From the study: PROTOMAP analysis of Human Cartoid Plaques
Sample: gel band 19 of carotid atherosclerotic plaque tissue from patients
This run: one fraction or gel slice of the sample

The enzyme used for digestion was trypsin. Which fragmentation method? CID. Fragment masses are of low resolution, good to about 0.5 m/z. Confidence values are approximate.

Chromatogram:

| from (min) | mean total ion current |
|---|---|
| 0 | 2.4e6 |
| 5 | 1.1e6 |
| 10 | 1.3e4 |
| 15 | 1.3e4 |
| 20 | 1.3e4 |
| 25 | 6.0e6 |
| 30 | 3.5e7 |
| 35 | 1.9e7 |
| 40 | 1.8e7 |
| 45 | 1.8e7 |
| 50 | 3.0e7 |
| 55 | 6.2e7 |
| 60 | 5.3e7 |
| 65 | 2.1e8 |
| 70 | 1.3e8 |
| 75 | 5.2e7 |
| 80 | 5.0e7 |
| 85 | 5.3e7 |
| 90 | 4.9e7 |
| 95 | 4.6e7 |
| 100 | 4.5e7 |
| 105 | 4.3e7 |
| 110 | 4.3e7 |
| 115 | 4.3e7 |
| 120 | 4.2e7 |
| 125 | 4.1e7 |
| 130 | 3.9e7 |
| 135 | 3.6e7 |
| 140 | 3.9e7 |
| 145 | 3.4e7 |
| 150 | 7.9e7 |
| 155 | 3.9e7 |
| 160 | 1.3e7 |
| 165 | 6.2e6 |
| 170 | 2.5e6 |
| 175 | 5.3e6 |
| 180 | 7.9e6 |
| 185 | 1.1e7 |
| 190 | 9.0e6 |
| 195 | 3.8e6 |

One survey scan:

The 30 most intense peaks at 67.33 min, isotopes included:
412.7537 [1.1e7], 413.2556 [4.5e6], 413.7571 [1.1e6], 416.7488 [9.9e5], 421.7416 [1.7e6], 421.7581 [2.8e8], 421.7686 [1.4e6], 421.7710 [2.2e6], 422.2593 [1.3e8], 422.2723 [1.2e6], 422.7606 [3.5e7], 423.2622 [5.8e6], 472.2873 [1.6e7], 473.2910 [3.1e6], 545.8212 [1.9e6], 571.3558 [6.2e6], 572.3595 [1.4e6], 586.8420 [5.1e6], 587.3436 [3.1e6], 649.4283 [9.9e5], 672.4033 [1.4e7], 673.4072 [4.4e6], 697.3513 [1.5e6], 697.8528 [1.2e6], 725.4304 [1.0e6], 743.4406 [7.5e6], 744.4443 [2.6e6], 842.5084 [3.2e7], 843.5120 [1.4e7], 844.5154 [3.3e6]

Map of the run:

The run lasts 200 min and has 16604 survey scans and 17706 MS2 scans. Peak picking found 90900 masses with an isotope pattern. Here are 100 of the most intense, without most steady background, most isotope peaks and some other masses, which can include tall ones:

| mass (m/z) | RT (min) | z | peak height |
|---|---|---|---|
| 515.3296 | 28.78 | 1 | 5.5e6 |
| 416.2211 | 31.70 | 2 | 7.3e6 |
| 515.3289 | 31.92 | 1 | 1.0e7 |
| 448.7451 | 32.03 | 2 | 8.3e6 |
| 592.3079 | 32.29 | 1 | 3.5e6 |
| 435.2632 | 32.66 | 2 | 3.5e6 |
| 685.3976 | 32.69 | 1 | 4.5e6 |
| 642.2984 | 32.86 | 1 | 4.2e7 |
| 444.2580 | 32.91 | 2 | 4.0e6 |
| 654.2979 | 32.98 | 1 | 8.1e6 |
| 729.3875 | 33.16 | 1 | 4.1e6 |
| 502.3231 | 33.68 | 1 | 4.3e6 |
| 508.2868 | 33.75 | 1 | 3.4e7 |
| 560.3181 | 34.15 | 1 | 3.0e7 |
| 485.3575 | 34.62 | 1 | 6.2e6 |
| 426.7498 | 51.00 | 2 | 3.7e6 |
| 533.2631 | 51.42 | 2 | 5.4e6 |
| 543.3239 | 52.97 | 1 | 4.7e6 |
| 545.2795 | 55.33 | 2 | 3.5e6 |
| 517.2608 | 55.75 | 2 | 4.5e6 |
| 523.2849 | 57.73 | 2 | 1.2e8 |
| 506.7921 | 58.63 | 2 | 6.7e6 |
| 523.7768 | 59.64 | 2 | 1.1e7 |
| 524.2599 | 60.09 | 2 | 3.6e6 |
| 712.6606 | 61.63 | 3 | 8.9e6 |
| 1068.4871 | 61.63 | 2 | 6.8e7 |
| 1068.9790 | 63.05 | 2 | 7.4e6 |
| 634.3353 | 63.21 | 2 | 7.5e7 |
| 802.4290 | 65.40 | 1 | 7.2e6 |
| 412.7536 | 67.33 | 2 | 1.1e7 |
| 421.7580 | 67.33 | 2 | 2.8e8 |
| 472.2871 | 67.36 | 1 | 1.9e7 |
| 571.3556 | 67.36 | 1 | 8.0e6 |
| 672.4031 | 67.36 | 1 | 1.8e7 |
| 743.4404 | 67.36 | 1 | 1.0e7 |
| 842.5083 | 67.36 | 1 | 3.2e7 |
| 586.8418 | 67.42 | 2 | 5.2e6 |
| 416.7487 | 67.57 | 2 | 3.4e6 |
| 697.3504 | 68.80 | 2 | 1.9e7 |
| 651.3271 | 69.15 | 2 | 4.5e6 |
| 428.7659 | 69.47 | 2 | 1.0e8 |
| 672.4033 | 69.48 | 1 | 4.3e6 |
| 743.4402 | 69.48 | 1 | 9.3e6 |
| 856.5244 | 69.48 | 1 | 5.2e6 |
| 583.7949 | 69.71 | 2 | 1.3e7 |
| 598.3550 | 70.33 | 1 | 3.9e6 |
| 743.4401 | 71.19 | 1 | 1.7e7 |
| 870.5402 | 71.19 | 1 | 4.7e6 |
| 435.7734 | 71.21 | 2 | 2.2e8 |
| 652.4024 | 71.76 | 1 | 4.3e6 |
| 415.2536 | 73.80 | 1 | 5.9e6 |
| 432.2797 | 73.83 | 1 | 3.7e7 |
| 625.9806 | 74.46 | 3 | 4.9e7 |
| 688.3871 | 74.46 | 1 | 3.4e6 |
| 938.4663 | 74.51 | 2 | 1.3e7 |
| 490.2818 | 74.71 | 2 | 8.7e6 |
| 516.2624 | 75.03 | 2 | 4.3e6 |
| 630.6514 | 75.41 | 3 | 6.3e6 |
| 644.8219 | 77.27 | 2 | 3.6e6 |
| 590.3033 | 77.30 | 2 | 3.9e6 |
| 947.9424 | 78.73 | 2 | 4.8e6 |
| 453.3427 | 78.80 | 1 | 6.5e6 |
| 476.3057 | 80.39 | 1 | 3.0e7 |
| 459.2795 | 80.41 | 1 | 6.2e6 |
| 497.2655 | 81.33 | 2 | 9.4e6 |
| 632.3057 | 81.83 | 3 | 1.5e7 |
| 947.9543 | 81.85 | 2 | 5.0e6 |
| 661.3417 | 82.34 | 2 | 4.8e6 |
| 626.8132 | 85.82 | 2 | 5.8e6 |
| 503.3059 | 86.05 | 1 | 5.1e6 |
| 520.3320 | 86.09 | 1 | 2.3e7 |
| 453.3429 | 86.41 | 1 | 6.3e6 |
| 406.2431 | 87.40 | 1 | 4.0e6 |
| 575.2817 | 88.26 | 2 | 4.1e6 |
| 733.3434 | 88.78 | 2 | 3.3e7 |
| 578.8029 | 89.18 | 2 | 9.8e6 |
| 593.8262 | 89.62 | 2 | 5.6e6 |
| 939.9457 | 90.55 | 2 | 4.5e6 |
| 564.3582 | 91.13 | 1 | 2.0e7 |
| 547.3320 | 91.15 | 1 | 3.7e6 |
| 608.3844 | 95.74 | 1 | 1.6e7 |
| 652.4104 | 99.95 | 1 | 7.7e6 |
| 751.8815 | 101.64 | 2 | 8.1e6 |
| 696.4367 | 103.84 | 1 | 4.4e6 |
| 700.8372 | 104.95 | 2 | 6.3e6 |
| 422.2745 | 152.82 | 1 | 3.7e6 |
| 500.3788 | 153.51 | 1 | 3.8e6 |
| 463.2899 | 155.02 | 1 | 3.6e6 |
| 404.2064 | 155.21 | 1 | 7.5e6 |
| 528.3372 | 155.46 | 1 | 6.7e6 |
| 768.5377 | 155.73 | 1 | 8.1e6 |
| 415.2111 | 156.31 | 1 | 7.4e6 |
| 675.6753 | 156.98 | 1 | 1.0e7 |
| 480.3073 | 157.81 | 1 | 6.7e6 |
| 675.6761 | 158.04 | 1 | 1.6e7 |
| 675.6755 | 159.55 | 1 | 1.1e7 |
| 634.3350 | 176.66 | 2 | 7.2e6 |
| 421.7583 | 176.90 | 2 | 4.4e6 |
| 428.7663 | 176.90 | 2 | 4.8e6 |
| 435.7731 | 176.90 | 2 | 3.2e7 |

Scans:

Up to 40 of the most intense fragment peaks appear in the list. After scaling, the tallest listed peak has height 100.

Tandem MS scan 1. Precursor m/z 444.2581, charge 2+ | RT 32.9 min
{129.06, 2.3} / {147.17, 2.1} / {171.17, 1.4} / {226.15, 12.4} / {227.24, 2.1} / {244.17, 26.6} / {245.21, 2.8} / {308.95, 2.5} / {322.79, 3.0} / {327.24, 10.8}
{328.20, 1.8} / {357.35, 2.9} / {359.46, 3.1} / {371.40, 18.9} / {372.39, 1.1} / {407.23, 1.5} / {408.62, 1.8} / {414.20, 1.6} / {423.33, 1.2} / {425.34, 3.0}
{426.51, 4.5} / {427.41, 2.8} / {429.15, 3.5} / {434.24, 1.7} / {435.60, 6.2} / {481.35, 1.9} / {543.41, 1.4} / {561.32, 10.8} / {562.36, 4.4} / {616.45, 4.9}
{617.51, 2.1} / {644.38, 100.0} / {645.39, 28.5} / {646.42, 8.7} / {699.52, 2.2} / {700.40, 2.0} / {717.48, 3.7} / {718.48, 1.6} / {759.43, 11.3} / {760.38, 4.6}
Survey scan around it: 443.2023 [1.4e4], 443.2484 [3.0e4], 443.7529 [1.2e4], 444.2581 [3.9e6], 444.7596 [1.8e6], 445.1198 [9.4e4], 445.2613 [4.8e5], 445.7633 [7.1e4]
Possible identities:
1. AVRPGYPK (prob. 0.99)
Source protein: Vitronectin (VTN, P04004)
Peak annotations:
{129.06, 2.3} y1-H2O / {147.17, 2.1} y1 / {171.17, 1.4} b2 / {226.15, 12.4} y2-H2O / {227.24, 2.1} none / {244.17, 26.6} y2 / {245.21, 2.8} none / {308.95, 2.5} none / {322.79, 3.0} none / {327.24, 10.8} b3
{328.20, 1.8} none / {357.35, 2.9} none / {359.46, 3.1} y6++ / {371.40, 18.9} b7++ / {372.39, 1.1} none / {407.23, 1.5} none / {408.62, 1.8} none / {414.20, 1.6} none / {423.33, 1.2} none / {425.34, 3.0} none
{426.51, 4.5} none / {427.41, 2.8} none / {429.15, 3.5} none / {434.24, 1.7} none / {435.60, 6.2} none / {481.35, 1.9} b5 / {543.41, 1.4} none / {561.32, 10.8} y5 / {562.36, 4.4} y5 isotope / {616.45, 4.9} a6
{617.51, 2.1} none / {644.38, 100.0} b6 / {645.39, 28.5} b6 isotope / {646.42, 8.7} none / {699.52, 2.2} y6-H2O / {700.40, 2.0} none / {717.48, 3.7} y6 / {718.48, 1.6} y6 isotope / {759.43, 11.3} none / {760.38, 4.6} none

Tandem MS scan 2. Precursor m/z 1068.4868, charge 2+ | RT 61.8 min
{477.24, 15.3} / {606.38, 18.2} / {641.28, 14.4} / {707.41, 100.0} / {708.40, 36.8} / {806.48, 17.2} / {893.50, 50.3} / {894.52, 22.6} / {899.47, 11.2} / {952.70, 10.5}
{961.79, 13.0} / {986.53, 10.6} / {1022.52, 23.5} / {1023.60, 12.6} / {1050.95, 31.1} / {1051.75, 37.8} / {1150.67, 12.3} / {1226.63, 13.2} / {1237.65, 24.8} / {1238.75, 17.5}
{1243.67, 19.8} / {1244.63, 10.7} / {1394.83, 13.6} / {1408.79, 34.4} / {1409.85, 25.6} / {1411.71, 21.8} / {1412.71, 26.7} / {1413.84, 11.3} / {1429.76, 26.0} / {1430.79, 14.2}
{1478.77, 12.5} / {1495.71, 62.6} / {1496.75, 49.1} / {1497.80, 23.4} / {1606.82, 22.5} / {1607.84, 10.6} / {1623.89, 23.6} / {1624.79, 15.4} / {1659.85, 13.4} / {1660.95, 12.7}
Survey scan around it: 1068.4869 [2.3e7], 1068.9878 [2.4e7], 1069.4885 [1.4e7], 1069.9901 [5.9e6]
Possible identities:
1. VDNALQSGNSQESVTEQDSK (prob. 0.99)
Source protein: Immunoglobulin kappa light chain (P0DOX7) (or a close relative)
Peak annotations:
{477.24, 15.3} y4 / {606.38, 18.2} y5 / {641.28, 14.4} b6 / {707.41, 100.0} y6 / {708.40, 36.8} y6 isotope / {806.48, 17.2} y7 / {893.50, 50.3} y8 / {894.52, 22.6} y8 isotope / {899.47, 11.2} b9 / {952.70, 10.5} y18-H2O++
{961.79, 13.0} y18++ / {986.53, 10.6} b10 / {1022.52, 23.5} y9 / {1023.60, 12.6} y9 isotope / {1050.95, 31.1} none / {1051.75, 37.8} none / {1150.67, 12.3} y10 / {1226.63, 13.2} b12-NH3 / {1237.65, 24.8} y11 / {1238.75, 17.5} y11 isotope
{1243.67, 19.8} b12 / {1244.63, 10.7} b12 isotope / {1394.83, 13.6} none / {1408.79, 34.4} y13 / {1409.85, 25.6} y13 isotope / {1411.71, 21.8} b14-H2O / {1412.71, 26.7} b14-NH3 / {1413.84, 11.3} b14-NH3 isotope / {1429.76, 26.0} b14 / {1430.79, 14.2} b14 isotope
{1478.77, 12.5} y14-NH3 / {1495.71, 62.6} y14 / {1496.75, 49.1} y14 isotope / {1497.80, 23.4} none / {1606.82, 22.5} y15-NH3 / {1607.84, 10.6} y15-NH3 isotope / {1623.89, 23.6} y15 / {1624.79, 15.4} y15 isotope / {1659.85, 13.4} b16 / {1660.95, 12.7} b16 isotope

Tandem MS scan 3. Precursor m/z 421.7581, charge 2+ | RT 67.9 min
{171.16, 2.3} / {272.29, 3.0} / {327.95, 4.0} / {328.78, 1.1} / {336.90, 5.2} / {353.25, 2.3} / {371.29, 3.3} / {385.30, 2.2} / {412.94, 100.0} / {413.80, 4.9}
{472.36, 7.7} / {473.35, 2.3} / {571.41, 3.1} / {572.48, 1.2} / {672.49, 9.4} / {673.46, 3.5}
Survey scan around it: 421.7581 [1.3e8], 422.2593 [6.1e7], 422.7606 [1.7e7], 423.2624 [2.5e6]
Possible identities:
1. VATVSLPR (prob. 0.99)
Source protein: Trypsin (P00761, Sus scrofa), a common contaminant
Peak annotations:
{171.16, 2.3} b2 / {272.29, 3.0} none / {327.95, 4.0} y6-H2O++ / {328.78, 1.1} none / {336.90, 5.2} y6++ / {353.25, 2.3} b4-H2O / {371.29, 3.3} b4 / {385.30, 2.2} y3 / {412.94, 100.0} precursor-H2O++ / {413.80, 4.9} none
{472.36, 7.7} y4 / {473.35, 2.3} y4 isotope / {571.41, 3.1} none / {572.48, 1.2} none / {672.49, 9.4} y6 / {673.46, 3.5} y6 isotope

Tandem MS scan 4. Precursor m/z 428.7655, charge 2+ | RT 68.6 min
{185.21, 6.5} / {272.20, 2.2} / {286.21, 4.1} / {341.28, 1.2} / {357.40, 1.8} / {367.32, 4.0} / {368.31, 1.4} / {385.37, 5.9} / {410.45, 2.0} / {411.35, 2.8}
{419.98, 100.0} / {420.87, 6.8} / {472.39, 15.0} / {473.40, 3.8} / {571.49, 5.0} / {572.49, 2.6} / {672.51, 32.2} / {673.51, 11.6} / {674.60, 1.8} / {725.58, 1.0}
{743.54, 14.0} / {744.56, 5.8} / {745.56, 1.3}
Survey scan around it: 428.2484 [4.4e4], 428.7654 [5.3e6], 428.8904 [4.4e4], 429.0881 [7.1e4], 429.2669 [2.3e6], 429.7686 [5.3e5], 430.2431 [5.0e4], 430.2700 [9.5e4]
Possible identities:
1. VTIASLPR (prob. 0.70)
2. none of these (prob. 0.30)
Source protein: Inositol 1,4,5-triphosphate receptor associated 2 (IRAG2, Q12912), if the peptide is right
Peak annotations:
{185.21, 6.5} none / {272.20, 2.2} y2 / {286.21, 4.1} a3 / {341.28, 1.2} none / {357.40, 1.8} none / {367.32, 4.0} none / {368.31, 1.4} none / {385.37, 5.9} none / {410.45, 2.0} none / {411.35, 2.8} none
{419.98, 100.0} precursor-H2O++ / {420.87, 6.8} none / {472.39, 15.0} y4 or b5 / {473.40, 3.8} none / {571.49, 5.0} none / {572.49, 2.6} none / {672.51, 32.2} none / {673.51, 11.6} none / {674.60, 1.8} none / {725.58, 1.0} none
{743.54, 14.0} none / {744.56, 5.8} none / {745.56, 1.3} none

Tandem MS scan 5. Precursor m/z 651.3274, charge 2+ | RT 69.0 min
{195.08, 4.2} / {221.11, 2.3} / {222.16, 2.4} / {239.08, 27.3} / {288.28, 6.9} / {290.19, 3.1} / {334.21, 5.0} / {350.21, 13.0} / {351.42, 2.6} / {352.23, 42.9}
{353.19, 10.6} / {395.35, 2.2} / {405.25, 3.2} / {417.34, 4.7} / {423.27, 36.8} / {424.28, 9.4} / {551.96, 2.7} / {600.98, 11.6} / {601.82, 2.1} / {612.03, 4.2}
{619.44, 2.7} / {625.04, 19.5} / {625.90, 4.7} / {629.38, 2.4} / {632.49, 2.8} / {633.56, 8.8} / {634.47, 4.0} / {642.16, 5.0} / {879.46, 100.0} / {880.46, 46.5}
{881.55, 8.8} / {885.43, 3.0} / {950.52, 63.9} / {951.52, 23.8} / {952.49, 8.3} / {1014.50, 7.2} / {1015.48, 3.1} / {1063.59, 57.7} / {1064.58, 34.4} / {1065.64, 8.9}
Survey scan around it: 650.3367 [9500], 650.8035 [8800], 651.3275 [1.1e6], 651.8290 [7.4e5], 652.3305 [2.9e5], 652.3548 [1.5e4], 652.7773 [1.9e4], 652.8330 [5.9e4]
Possible identities:
1. THLAPYSDELR (prob. 0.99)
Source protein: Apolipoprotein A-I (APOA1, P02647)
Peak annotations:
{195.08, 4.2} none / {221.11, 2.3} b2-H2O / {222.16, 2.4} b2-NH3 / {239.08, 27.3} b2 / {288.28, 6.9} y2 / {290.19, 3.1} none / {334.21, 5.0} b3-H2O / {350.21, 13.0} none / {351.42, 2.6} none / {352.23, 42.9} b3
{353.19, 10.6} b3 isotope / {395.35, 2.2} a4 / {405.25, 3.2} b4-H2O / {417.34, 4.7} y3 / {423.27, 36.8} b4 / {424.28, 9.4} b4 isotope / {551.96, 2.7} none / {600.98, 11.6} y10++ / {601.82, 2.1} none / {612.03, 4.2} none
{619.44, 2.7} y5 / {625.04, 19.5} none / {625.90, 4.7} none / {629.38, 2.4} none / {632.49, 2.8} none / {633.56, 8.8} none / {634.47, 4.0} none / {642.16, 5.0} none / {879.46, 100.0} y7 / {880.46, 46.5} y7 isotope
{881.55, 8.8} none / {885.43, 3.0} b8 / {950.52, 63.9} y8 / {951.52, 23.8} y8 isotope / {952.49, 8.3} none / {1014.50, 7.2} b9 / {1015.48, 3.1} b9 isotope / {1063.59, 57.7} y9 / {1064.58, 34.4} y9 isotope / {1065.64, 8.9} none

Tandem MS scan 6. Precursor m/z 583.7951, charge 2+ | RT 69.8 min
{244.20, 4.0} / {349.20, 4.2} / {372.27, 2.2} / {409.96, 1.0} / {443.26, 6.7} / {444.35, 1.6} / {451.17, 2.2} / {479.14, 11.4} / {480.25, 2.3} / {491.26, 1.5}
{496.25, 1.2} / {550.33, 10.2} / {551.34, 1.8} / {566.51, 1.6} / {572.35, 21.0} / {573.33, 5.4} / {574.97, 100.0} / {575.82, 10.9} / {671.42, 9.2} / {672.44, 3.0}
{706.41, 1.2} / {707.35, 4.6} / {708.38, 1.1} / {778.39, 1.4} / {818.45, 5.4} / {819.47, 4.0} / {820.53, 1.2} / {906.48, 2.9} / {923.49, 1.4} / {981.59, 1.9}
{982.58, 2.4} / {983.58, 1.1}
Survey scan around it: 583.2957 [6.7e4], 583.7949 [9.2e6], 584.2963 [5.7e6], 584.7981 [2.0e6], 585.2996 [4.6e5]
Possible identities:
1. QGYFVEAQPK (prob. 0.99)
Source protein: Serum amyloid P-component (APCS, P02743)
Peak annotations:
{244.20, 4.0} y2 / {349.20, 4.2} b3 / {372.27, 2.2} y3 / {409.96, 1.0} none / {443.26, 6.7} y4 / {444.35, 1.6} y4 isotope / {451.17, 2.2} none / {479.14, 11.4} b4-NH3 / {480.25, 2.3} b4-NH3 isotope / {491.26, 1.5} none
{496.25, 1.2} b4 / {550.33, 10.2} none / {551.34, 1.8} none / {566.51, 1.6} none / {572.35, 21.0} y5 / {573.33, 5.4} y5 isotope / {574.97, 100.0} precursor-H2O++ / {575.82, 10.9} none / {671.42, 9.2} y6 / {672.44, 3.0} y6 isotope
{706.41, 1.2} none / {707.35, 4.6} b6-NH3 / {708.38, 1.1} b6-NH3 isotope / {778.39, 1.4} b7-NH3 / {818.45, 5.4} y7 / {819.47, 4.0} none / {820.53, 1.2} none / {906.48, 2.9} b8-NH3 / {923.49, 1.4} b8 / {981.59, 1.9} none
{982.58, 2.4} none / {983.58, 1.1} none

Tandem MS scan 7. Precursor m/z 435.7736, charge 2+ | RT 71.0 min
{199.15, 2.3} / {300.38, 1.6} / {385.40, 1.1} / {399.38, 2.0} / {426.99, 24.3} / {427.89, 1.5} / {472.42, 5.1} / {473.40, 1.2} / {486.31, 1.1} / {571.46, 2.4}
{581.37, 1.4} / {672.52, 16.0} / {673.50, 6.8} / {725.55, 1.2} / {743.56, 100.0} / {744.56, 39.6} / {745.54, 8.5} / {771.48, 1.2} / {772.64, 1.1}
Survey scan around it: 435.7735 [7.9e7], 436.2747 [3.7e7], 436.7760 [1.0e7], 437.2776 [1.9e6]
Possible identities:
1. [Acetyl]-ASVVLALR (prob. 0.90)
Source protein: Large ribosomal subunit protein bL27m (MRPL27, Q9P0M9) (or a close relative)
Peak annotations:
{199.15, 2.3} none / {300.38, 1.6} none / {385.40, 1.1} none / {399.38, 2.0} none / {426.99, 24.3} precursor-H2O++ / {427.89, 1.5} none / {472.42, 5.1} y4 / {473.40, 1.2} y4 isotope / {486.31, 1.1} none / {571.46, 2.4} y5
{581.37, 1.4} none / {672.52, 16.0} none / {673.50, 6.8} none / {725.55, 1.2} none / {743.56, 100.0} none / {744.56, 39.6} none / {745.54, 8.5} none / {771.48, 1.2} none / {772.64, 1.1} none

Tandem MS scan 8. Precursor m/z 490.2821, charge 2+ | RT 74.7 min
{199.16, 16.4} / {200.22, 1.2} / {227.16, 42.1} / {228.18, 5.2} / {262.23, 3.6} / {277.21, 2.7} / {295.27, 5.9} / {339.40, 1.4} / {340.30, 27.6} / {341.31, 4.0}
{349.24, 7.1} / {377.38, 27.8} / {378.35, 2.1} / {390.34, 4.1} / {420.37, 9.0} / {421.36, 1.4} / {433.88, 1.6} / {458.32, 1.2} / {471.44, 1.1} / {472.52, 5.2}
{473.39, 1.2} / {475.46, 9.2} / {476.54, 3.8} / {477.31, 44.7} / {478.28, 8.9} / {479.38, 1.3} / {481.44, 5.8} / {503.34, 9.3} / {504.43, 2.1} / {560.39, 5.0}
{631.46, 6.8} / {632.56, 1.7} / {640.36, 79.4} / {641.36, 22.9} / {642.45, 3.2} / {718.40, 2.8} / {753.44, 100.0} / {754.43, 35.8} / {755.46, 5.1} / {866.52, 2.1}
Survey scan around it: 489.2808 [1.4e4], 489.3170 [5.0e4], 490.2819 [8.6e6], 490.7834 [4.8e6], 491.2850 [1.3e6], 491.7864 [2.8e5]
Possible identities:
1. LLIYGASSR (prob. 0.99)
Source protein: Immunoglobulin kappa variable 3-20 (IGKV3-20, P01619)
Peak annotations:
{199.16, 16.4} a2 / {200.22, 1.2} none / {227.16, 42.1} b2 / {228.18, 5.2} none / {262.23, 3.6} y2 / {277.21, 2.7} none / {295.27, 5.9} none / {339.40, 1.4} none / {340.30, 27.6} b3 / {341.31, 4.0} none
{349.24, 7.1} y3 / {377.38, 27.8} y7++ / {378.35, 2.1} none / {390.34, 4.1} none / {420.37, 9.0} y4 / {421.36, 1.4} y4 isotope / {433.88, 1.6} none / {458.32, 1.2} none / {471.44, 1.1} none / {472.52, 5.2} none
{473.39, 1.2} none / {475.46, 9.2} a4 / {476.54, 3.8} none / {477.31, 44.7} y5 / {478.28, 8.9} y5 isotope / {479.38, 1.3} none / {481.44, 5.8} precursor-H2O++ / {503.34, 9.3} b4 / {504.43, 2.1} b4 isotope / {560.39, 5.0} b5
{631.46, 6.8} b6 / {632.56, 1.7} b6 isotope / {640.36, 79.4} y6 / {641.36, 22.9} y6 isotope / {642.45, 3.2} none / {718.40, 2.8} b7 / {753.44, 100.0} y7 / {754.43, 35.8} y7 isotope / {755.46, 5.1} none / {866.52, 2.1} y8

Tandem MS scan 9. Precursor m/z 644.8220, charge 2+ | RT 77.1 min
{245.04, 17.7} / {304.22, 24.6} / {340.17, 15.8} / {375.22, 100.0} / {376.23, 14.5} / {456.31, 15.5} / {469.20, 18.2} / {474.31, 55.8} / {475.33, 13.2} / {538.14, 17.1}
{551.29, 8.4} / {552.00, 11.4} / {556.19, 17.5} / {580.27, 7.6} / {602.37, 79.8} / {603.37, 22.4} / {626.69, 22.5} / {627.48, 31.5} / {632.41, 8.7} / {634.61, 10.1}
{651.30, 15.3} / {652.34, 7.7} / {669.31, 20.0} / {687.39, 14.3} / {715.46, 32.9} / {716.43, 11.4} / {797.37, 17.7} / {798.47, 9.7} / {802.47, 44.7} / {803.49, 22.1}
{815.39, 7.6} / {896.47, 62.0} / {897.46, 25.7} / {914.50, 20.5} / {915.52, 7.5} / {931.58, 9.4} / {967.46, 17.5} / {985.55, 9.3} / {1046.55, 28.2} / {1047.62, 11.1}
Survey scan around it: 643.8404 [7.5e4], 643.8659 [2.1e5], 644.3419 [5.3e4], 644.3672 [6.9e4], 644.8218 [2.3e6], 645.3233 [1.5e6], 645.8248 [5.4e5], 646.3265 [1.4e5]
Possible identities:
1. ELDESLQVAER (prob. 0.99)
Source protein: Clusterin (CLU, P10909)
Peak annotations:
{245.04, 17.7} none / {304.22, 24.6} y2 / {340.17, 15.8} b3-H2O / {375.22, 100.0} y3 / {376.23, 14.5} y3 isotope / {456.31, 15.5} y4-H2O / {469.20, 18.2} b4-H2O / {474.31, 55.8} y4 / {475.33, 13.2} y4 isotope / {538.14, 17.1} none
{551.29, 8.4} none / {552.00, 11.4} none / {556.19, 17.5} b5-H2O / {580.27, 7.6} y10++ / {602.37, 79.8} y5 / {603.37, 22.4} y5 isotope / {626.69, 22.5} none / {627.48, 31.5} none / {632.41, 8.7} none / {634.61, 10.1} none
{651.30, 15.3} none / {652.34, 7.7} none / {669.31, 20.0} b6-H2O / {687.39, 14.3} b6 / {715.46, 32.9} y6 / {716.43, 11.4} y6 isotope / {797.37, 17.7} b7-H2O / {798.47, 9.7} b7-H2O isotope / {802.47, 44.7} y7 / {803.49, 22.1} y7 isotope
{815.39, 7.6} b7 / {896.47, 62.0} b8-H2O / {897.46, 25.7} none / {914.50, 20.5} b8 / {915.52, 7.5} b8 isotope / {931.58, 9.4} y8 / {967.46, 17.5} b9-H2O / {985.55, 9.3} b9 / {1046.55, 28.2} y9 / {1047.62, 11.1} y9 isotope

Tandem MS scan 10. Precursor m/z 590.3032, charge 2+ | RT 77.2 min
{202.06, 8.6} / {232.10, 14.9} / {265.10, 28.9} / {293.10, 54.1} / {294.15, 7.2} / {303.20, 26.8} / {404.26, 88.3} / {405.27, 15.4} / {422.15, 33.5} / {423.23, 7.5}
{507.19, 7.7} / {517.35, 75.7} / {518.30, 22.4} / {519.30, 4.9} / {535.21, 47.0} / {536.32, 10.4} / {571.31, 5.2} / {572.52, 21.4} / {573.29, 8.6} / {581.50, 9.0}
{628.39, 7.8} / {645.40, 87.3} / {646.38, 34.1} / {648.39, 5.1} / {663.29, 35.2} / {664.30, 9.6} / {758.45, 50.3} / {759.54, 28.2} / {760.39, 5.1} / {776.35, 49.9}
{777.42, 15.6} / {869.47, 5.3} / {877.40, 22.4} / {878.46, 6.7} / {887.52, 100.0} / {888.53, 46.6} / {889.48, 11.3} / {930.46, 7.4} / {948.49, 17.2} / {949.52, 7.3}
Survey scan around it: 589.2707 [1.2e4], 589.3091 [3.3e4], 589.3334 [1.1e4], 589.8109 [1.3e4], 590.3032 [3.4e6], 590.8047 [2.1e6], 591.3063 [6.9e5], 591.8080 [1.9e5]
Possible identities:
1. YEELQITAGR (prob. 0.99)
Source protein: Keratin, type II cytoskeletal 1 (KRT1, P04264) (or a close relative), a common contaminant
Peak annotations:
{202.06, 8.6} none / {232.10, 14.9} y2 / {265.10, 28.9} a2 / {293.10, 54.1} b2 / {294.15, 7.2} none / {303.20, 26.8} y3 / {404.26, 88.3} y4 / {405.27, 15.4} y4 isotope / {422.15, 33.5} b3 / {423.23, 7.5} b3 isotope
{507.19, 7.7} a4 / {517.35, 75.7} y5 / {518.30, 22.4} y5 isotope / {519.30, 4.9} none / {535.21, 47.0} b4 / {536.32, 10.4} b4 isotope / {571.31, 5.2} none / {572.52, 21.4} none / {573.29, 8.6} none / {581.50, 9.0} precursor-H2O++
{628.39, 7.8} y6-NH3 / {645.40, 87.3} y6 / {646.38, 34.1} y6 isotope / {648.39, 5.1} none / {663.29, 35.2} b5 / {664.30, 9.6} b5 isotope / {758.45, 50.3} y7 / {759.54, 28.2} y7 isotope / {760.39, 5.1} none / {776.35, 49.9} b6
{777.42, 15.6} b6 isotope / {869.47, 5.3} y8-H2O / {877.40, 22.4} b7 / {878.46, 6.7} b7 isotope / {887.52, 100.0} y8 / {888.53, 46.6} y8 isotope / {889.48, 11.3} none / {930.46, 7.4} b8-H2O / {948.49, 17.2} b8 / {949.52, 7.3} b8 isotope

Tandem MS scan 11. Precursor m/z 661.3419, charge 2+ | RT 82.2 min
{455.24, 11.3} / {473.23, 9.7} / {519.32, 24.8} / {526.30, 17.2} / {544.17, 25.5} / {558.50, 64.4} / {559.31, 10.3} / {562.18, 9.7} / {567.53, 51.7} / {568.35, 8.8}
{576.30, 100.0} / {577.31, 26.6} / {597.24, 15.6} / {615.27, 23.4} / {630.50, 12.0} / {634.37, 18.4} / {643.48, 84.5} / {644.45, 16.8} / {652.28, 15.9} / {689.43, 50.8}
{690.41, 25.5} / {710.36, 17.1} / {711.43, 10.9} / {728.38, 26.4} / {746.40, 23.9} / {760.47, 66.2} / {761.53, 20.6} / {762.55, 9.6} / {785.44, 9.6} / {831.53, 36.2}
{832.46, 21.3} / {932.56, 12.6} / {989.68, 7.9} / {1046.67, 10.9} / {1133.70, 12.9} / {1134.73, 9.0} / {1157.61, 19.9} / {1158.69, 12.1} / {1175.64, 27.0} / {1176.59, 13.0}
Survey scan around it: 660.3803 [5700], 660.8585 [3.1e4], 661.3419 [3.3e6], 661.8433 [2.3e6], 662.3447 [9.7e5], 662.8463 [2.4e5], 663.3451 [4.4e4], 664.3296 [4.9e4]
Possible identities:
1. STSGGTAALGC[Carbamidomethyl]LVK (prob. 0.99)
Source protein: Immunoglobulin gamma-1 heavy chain (P0DOX5) (or a close relative)
Peak annotations:
{455.24, 11.3} none / {473.23, 9.7} b6-H2O / {519.32, 24.8} y4 / {526.30, 17.2} none / {544.17, 25.5} b7-H2O / {558.50, 64.4} y12-H2O++ or y5-H2O / {559.31, 10.3} none / {562.18, 9.7} b7 / {567.53, 51.7} y12++ / {568.35, 8.8} none
{576.30, 100.0} y5 / {577.31, 26.6} y5 isotope / {597.24, 15.6} none / {615.27, 23.4} b8-H2O / {630.50, 12.0} none / {634.37, 18.4} none / {643.48, 84.5} none / {644.45, 16.8} none / {652.28, 15.9} precursor-H2O++ / {689.43, 50.8} y6
{690.41, 25.5} y6 isotope / {710.36, 17.1} none / {711.43, 10.9} none / {728.38, 26.4} b9-H2O / {746.40, 23.9} b9 / {760.47, 66.2} y7 / {761.53, 20.6} y7 isotope / {762.55, 9.6} none / {785.44, 9.6} b10-H2O / {831.53, 36.2} y8
{832.46, 21.3} y8 isotope / {932.56, 12.6} y9 / {989.68, 7.9} y10 / {1046.67, 10.9} y11 / {1133.70, 12.9} y12 / {1134.73, 9.0} y12 isotope / {1157.61, 19.9} b13-H2O / {1158.69, 12.1} b13-H2O isotope / {1175.64, 27.0} b13 / {1176.59, 13.0} b13 isotope

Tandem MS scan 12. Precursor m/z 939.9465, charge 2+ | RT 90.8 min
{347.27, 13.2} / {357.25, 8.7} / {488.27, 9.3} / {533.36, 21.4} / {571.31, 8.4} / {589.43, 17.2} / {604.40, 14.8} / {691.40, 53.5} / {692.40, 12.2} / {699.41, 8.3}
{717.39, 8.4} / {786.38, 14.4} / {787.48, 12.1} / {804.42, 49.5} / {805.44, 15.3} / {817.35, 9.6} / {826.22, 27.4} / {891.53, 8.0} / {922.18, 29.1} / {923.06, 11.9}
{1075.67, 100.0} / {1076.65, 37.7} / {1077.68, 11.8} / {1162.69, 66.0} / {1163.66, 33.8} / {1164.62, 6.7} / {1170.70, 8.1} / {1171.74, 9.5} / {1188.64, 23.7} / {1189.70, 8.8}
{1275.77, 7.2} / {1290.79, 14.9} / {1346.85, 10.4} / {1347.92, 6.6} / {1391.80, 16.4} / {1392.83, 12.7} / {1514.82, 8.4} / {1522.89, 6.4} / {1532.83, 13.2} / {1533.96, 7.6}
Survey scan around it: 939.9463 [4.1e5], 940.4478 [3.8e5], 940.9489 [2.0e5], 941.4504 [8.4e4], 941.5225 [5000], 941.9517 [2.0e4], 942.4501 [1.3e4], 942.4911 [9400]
Possible identities:
1. DIQMTQSPSSLSASVGDR (prob. 0.99)
Source protein: Immunoglobulin kappa variable 1-17 (IGKV1-17, P01599) (or a close relative)
Peak annotations:
{347.27, 13.2} y3 / {357.25, 8.7} b3 / {488.27, 9.3} b4 / {533.36, 21.4} y5 / {571.31, 8.4} b5-H2O / {589.43, 17.2} b5 / {604.40, 14.8} y6 / {691.40, 53.5} y7 / {692.40, 12.2} y7 isotope / {699.41, 8.3} b6-H2O
{717.39, 8.4} b6 / {786.38, 14.4} b7-H2O / {787.48, 12.1} none / {804.42, 49.5} b7 / {805.44, 15.3} b7 isotope / {817.35, 9.6} none / {826.22, 27.4} y16++ / {891.53, 8.0} y9 / {922.18, 29.1} none / {923.06, 11.9} none
{1075.67, 100.0} y11 / {1076.65, 37.7} y11 isotope / {1077.68, 11.8} none / {1162.69, 66.0} y12 / {1163.66, 33.8} y12 isotope / {1164.62, 6.7} none / {1170.70, 8.1} b11-H2O / {1171.74, 9.5} none / {1188.64, 23.7} b11 / {1189.70, 8.8} b11 isotope
{1275.77, 7.2} b12 / {1290.79, 14.9} y13 / {1346.85, 10.4} b13 / {1347.92, 6.6} b13 isotope / {1391.80, 16.4} y14 / {1392.83, 12.7} y14 isotope / {1514.82, 8.4} b15-H2O / {1522.89, 6.4} y15 / {1532.83, 13.2} b15 / {1533.96, 7.6} b15 isotope

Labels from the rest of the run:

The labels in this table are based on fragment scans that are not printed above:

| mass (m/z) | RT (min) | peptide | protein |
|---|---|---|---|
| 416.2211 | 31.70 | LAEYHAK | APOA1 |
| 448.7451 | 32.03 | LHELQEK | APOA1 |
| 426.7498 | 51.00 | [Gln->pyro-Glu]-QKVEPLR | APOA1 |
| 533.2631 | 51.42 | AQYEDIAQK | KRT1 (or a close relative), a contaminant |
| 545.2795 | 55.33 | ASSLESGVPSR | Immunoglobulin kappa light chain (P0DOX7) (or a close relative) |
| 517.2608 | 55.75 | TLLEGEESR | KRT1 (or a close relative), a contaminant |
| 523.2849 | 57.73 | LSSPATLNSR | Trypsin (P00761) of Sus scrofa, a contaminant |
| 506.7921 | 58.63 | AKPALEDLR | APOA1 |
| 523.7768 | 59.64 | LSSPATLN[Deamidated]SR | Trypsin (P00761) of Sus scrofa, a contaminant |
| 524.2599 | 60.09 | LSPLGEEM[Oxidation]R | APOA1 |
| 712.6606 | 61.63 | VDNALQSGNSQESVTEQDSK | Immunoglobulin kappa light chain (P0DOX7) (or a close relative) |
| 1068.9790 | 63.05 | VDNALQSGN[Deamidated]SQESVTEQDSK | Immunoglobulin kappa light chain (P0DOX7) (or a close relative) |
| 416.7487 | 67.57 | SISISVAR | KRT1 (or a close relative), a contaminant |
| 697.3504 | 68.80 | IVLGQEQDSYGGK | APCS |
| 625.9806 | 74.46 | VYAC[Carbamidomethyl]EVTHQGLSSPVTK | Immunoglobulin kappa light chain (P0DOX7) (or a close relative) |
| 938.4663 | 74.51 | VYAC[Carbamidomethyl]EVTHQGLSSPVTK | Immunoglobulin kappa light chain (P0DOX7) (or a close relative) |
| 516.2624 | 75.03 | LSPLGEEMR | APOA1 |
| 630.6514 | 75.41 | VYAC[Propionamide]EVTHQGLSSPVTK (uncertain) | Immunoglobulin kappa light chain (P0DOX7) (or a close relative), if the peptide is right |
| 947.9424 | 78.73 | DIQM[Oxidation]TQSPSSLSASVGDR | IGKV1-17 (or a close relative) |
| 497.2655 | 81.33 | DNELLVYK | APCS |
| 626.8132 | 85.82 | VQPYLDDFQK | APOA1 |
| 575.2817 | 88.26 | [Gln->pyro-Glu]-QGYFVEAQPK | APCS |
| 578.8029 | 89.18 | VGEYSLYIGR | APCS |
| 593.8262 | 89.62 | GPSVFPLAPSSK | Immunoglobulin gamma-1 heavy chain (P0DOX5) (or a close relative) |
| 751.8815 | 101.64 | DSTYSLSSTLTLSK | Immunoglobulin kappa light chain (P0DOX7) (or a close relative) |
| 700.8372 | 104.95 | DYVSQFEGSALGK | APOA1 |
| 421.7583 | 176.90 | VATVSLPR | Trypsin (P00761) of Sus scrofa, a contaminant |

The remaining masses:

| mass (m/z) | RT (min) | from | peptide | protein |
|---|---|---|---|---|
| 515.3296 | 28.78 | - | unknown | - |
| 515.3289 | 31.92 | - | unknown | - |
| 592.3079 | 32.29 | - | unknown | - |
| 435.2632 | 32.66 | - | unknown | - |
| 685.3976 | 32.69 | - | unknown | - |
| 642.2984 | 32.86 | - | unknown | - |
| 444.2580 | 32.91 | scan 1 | AVRPGYPK | VTN |
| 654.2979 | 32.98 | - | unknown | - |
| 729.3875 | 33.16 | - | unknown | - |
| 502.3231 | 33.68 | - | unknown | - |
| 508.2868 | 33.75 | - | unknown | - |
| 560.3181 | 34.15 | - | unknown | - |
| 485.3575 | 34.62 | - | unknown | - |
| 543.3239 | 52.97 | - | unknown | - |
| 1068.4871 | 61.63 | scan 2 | VDNALQSGNSQESVTEQDSK | Immunoglobulin kappa light chain (P0DOX7) (or a close relative) |
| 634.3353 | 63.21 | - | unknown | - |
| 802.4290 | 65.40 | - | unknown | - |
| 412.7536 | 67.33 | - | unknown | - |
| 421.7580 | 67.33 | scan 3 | VATVSLPR | Trypsin (P00761) of Sus scrofa, a contaminant |
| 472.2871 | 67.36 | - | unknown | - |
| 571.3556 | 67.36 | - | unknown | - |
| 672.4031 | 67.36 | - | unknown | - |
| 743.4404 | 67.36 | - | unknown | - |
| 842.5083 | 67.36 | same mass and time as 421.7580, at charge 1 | VATVSLPR | Trypsin (P00761) of Sus scrofa, a contaminant |
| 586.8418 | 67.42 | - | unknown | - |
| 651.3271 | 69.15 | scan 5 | THLAPYSDELR | APOA1 |
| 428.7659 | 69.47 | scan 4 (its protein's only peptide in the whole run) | VTIASLPR (uncertain) | IRAG2, if the peptide is right (rests on one peptide) |
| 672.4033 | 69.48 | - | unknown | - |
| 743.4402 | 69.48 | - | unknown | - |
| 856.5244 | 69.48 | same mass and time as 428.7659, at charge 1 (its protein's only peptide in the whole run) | VTIASLPR (uncertain) | IRAG2, if the peptide is right (rests on one peptide) |
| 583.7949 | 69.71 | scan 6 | QGYFVEAQPK | APCS |
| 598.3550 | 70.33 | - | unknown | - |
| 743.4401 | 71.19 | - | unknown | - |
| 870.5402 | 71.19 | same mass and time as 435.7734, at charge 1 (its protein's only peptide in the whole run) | [Acetyl]-ASVVLALR | MRPL27 (or a close relative) (rests on one peptide) |
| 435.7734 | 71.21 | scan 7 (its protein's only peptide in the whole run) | [Acetyl]-ASVVLALR | MRPL27 (or a close relative) (rests on one peptide) |
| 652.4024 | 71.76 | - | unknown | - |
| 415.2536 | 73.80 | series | likely an ethoxylated polymer, in a series 44.026 Da apart in neutral mass | - |
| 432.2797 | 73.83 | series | likely an ethoxylated polymer, in a series 44.026 Da apart in neutral mass | - |
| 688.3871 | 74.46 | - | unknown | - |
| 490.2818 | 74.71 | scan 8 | LLIYGASSR | IGKV3-20 |
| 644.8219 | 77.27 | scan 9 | ELDESLQVAER | CLU |
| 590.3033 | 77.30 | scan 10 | YEELQITAGR | KRT1 (or a close relative), a contaminant |
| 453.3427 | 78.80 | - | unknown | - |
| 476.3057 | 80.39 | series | likely an ethoxylated polymer, in a series 44.026 Da apart in neutral mass | - |
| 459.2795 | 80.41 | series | likely an ethoxylated polymer, in a series 44.026 Da apart in neutral mass | - |
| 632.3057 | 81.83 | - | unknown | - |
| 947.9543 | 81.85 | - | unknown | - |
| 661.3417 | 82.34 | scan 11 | STSGGTAALGC[Carbamidomethyl]LVK | Immunoglobulin gamma-1 heavy chain (P0DOX5) (or a close relative) |
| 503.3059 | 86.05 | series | likely an ethoxylated polymer, in a series 44.026 Da apart in neutral mass | - |
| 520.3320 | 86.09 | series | likely an ethoxylated polymer, in a series 44.026 Da apart in neutral mass | - |
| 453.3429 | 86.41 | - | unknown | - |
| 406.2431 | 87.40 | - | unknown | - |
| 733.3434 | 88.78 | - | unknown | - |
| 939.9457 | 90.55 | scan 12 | DIQMTQSPSSLSASVGDR | IGKV1-17 (or a close relative) |
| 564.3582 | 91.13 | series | likely an ethoxylated polymer, in a series 44.026 Da apart in neutral mass | - |
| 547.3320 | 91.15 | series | likely an ethoxylated polymer, in a series 44.026 Da apart in neutral mass | - |
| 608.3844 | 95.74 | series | likely an ethoxylated polymer, in a series 44.026 Da apart in neutral mass | - |
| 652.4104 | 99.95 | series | likely an ethoxylated polymer, in a series 44.026 Da apart in neutral mass | - |
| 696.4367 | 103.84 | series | likely an ethoxylated polymer, in a series 44.026 Da apart in neutral mass | - |
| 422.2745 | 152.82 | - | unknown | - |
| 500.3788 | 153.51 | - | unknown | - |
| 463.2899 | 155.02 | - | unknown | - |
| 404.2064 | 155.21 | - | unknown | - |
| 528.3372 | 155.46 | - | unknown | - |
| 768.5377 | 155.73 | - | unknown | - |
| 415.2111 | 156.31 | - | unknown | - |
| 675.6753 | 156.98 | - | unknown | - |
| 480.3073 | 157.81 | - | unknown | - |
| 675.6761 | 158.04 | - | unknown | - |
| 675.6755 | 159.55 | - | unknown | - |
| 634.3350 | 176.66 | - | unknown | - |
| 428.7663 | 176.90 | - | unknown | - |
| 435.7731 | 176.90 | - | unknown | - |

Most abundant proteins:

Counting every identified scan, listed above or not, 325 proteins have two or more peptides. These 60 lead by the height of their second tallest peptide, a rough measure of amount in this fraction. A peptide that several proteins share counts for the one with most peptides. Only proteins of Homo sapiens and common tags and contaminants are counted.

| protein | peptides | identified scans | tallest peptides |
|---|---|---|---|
| Trypsin (P00761, Sus scrofa), a common contaminant | 13 | 250 | 2.8e8 1.2e8 1.0e6 |
| Immunoglobulin kappa light chain (P0DOX7) (or a close relative) | 28 | 455 | 6.8e7 4.9e7 8.1e6 |
| Serum amyloid P-component (APCS, P02743) | 9 | 142 | 1.9e7 1.3e7 9.8e6 |
| Apolipoprotein A-I (APOA1, P02647) | 27 | 169 | 8.3e6 7.3e6 6.7e6 |
| Keratin, type II cytoskeletal 1 (KRT1, P04264), a common contaminant | 44 | 173 | 6.1e6 5.8e6 5.4e6 |
| Immunoglobulin gamma-1 heavy chain (P0DOX5) | 8 | 31 | 5.6e6 4.8e6 2.5e5 |
| Histone H4 (H4C1, P62805) | 7 | 37 | 2.7e6 2.4e6 2.4e6 |
| Vitronectin (VTN, P04004) | 8 | 29 | 4.0e6 2.3e6 1.3e6 |
| Keratin, type I cytoskeletal 9 (KRT9, P35527), a common contaminant | 24 | 100 | 2.5e6 1.9e6 1.8e6 |
| Keratin, type I cytoskeletal 10 (KRT10, P13645), a common contaminant | 31 | 92 | 2.8e6 1.9e6 1.9e6 |
| Histone H3.3 (H3-3A, P84243) (or a close relative) | 4 | 8 | 2.3e6 1.8e6 1.1e6 |
| Actin, cytoplasmic 1 (ACTB, P60709) (or a close relative) | 14 | 55 | 2.6e6 1.7e6 9.3e5 |
| Keratin, type II cytoskeletal 2 epidermal (KRT2, P35908), a common contaminant | 20 | 65 | 1.6e6 1.6e6 8.4e5 |
| Large ribosomal subunit protein eL14 (RPL14, P50914) | 7 | 29 | 3.1e6 1.6e6 6.6e5 |
| Complement C1q subcomponent subunit C (C1QC, P02747) | 6 | 22 | 2.5e6 1.6e6 1.6e6 |
| Macrophage metalloelastase (MMP12, P39900) | 8 | 16 | 1.8e6 1.6e6 1.6e6 |
| Triosephosphate isomerase (TPI1, P60174) | 11 | 29 | 2.0e6 1.5e6 1.3e6 |
| Complement C3 (C3, P01024) | 24 | 54 | 1.5e6 1.4e6 1.1e6 |
| Clusterin (CLU, P10909) | 14 | 34 | 3.6e6 1.4e6 1.2e6 |
| Large ribosomal subunit protein eL13 (RPL13, P26373) | 7 | 21 | 2.5e6 1.4e6 1.0e6 |
| GTP-binding nuclear protein Ran (RAN, P62826) | 6 | 19 | 1.6e6 1.4e6 1.2e6 |
| Lysozyme C (LYZ, P61626) | 7 | 18 | 4.8e6 1.2e6 6.1e5 |
| Hemoglobin subunit beta (HBB, P68871) | 9 | 27 | 2.7e6 1.1e6 6.7e5 |
| Fibronectin (FN1, P02751) | 31 | 89 | 3.2e6 1.0e6 9.8e5 |
| Cathepsin G (CTSG, P08311) | 8 | 23 | 2.7e6 1.0e6 3.3e5 |
| 28 kDa heat- and acid-stable phosphoprotein (PDAP1, Q13442) | 6 | 24 | 1.1e6 9.9e5 6.9e5 |
| Immunoglobulin kappa variable 3-20 (IGKV3-20, P01619) | 5 | 24 | 8.7e6 9.9e5 4.2e5 |
| Rho GDP-dissociation inhibitor 2 (ARHGDIB, P52566) | 7 | 23 | 2.1e6 9.8e5 6.1e5 |
| Large ribosomal subunit protein eL19 (RPL19, P84098) | 7 | 29 | 3.2e6 8.2e5 5.4e5 |
| Large ribosomal subunit protein eL18 (RPL18, Q07020) | 6 | 14 | 1.4e6 8.0e5 4.8e5 |
| Small ribosomal subunit protein eS8 (RPS8, P62241) | 8 | 20 | 1.3e6 7.7e5 3.5e5 |
| Immunoglobulin kappa variable 1-17 (IGKV1-17, P01599) | 10 | 49 | 4.8e6 7.6e5 2.6e5 |
| Apolipoprotein E (APOE, P02649) | 13 | 39 | 1.3e6 7.4e5 4.6e5 |
| Albumin (ALB, P02768) | 25 | 59 | 1.1e6 7.3e5 6.2e5 |
| Immunoglobulin J chain (JCHAIN, P01591) | 4 | 17 | 1.9e6 7.2e5 2.2e5 |
| Collagen alpha-1(XVIII) chain (COL18A1, P39060) | 9 | 18 | 1.3e6 7.1e5 4.6e5 |
| Histone H2B type 1-D (H2BC5, P58876) (or a close relative) | 4 | 10 | 2.9e6 6.8e5 6.3e5 |
| Metalloproteinase inhibitor 1 (TIMP1, P01033) | 4 | 27 | 2.1e6 6.6e5 5.1e5 |
| Ubiquitin-ribosomal protein eL40 fusion protein (UBA52, P62987) (or a close relative) | 4 | 24 | 8.2e5 6.5e5 2.9e5 |
| Large ribosomal subunit protein uL1 (RPL10A, P62906) | 4 | 10 | 1.3e6 6.4e5 1.6e5 |
| Serine protease HTRA1 (HTRA1, Q92743) | 10 | 48 | 9.0e5 5.9e5 5.5e5 |
| Complement C4-A (C4A, P0C0L4) (or a close relative) | 11 | 20 | 1.2e6 5.6e5 8.7e4 |
| Transgelin (TAGLN, Q01995) | 13 | 40 | 1.0e6 5.5e5 4.0e5 |
| Actin, alpha skeletal muscle (ACTA1, P68133) (or a close relative) | 3 | 18 | 7.7e5 4.9e5 4.0e5 |
| Phospholipid transfer protein (PLTP, P55058) | 3 | 5 | 1.3e6 4.9e5 6.7e4 |
| Fibrinogen alpha chain (FGA, P02671) | 15 | 30 | 8.5e5 4.8e5 3.8e5 |
| Keratin, type I cytoskeletal 14 (KRT14, P02533), a common contaminant | 15 | 26 | 6.6e5 4.7e5 3.2e5 |
| CCN family member 5 (CCN5, O76076) | 8 | 20 | 1.2e6 4.7e5 3.0e5 |
| Cathepsin B (CTSB, P07858) | 6 | 22 | 2.0e6 4.5e5 2.1e5 |
| Transmembrane emp24 domain-containing protein 9 (TMED9, Q9BVK6) | 2 | 4 | 8.1e5 4.5e5 |
| Cysteine-rich protein 2 (CRIP2, P52943) | 5 | 13 | 6.8e5 4.4e5 3.3e4 |
| Cytochrome b-c1 complex subunit Rieske, mitochondrial (UQCRFS1, P47985) | 3 | 8 | 5.8e5 4.3e5 1.2e5 |
| Heat shock protein beta-1 (HSPB1, P04792) | 9 | 20 | 5.7e5 4.1e5 3.5e5 |
| Keratin, type II cytoskeletal 5 (KRT5, P13647), a common contaminant | 15 | 23 | 9.8e5 3.8e5 2.7e5 |
| Glutathione S-transferase kappa 1 (GSTK1, Q9Y2Q3) | 5 | 9 | 3.8e5 3.8e5 1.6e5 |
| Transmembrane emp24 domain-containing protein 4 (TMED4, Q7Z7H5) | 2 | 6 | 4.4e5 3.8e5 |
| 3-hydroxyacyl-CoA dehydrogenase type-2 (HSD17B10, Q99714) | 7 | 28 | 4.1e5 3.7e5 3.1e5 |
| Apolipoprotein A-IV (APOA4, P06727) | 13 | 24 | 4.9e5 3.7e5 2.9e5 |
| Complement factor D (CFD, P00746) | 5 | 13 | 9.0e5 3.7e5 6.2e4 |
| Proteasome subunit beta type-4 (PSMB4, P28070) | 3 | 7 | 4.9e5 3.6e5 1.5e5 |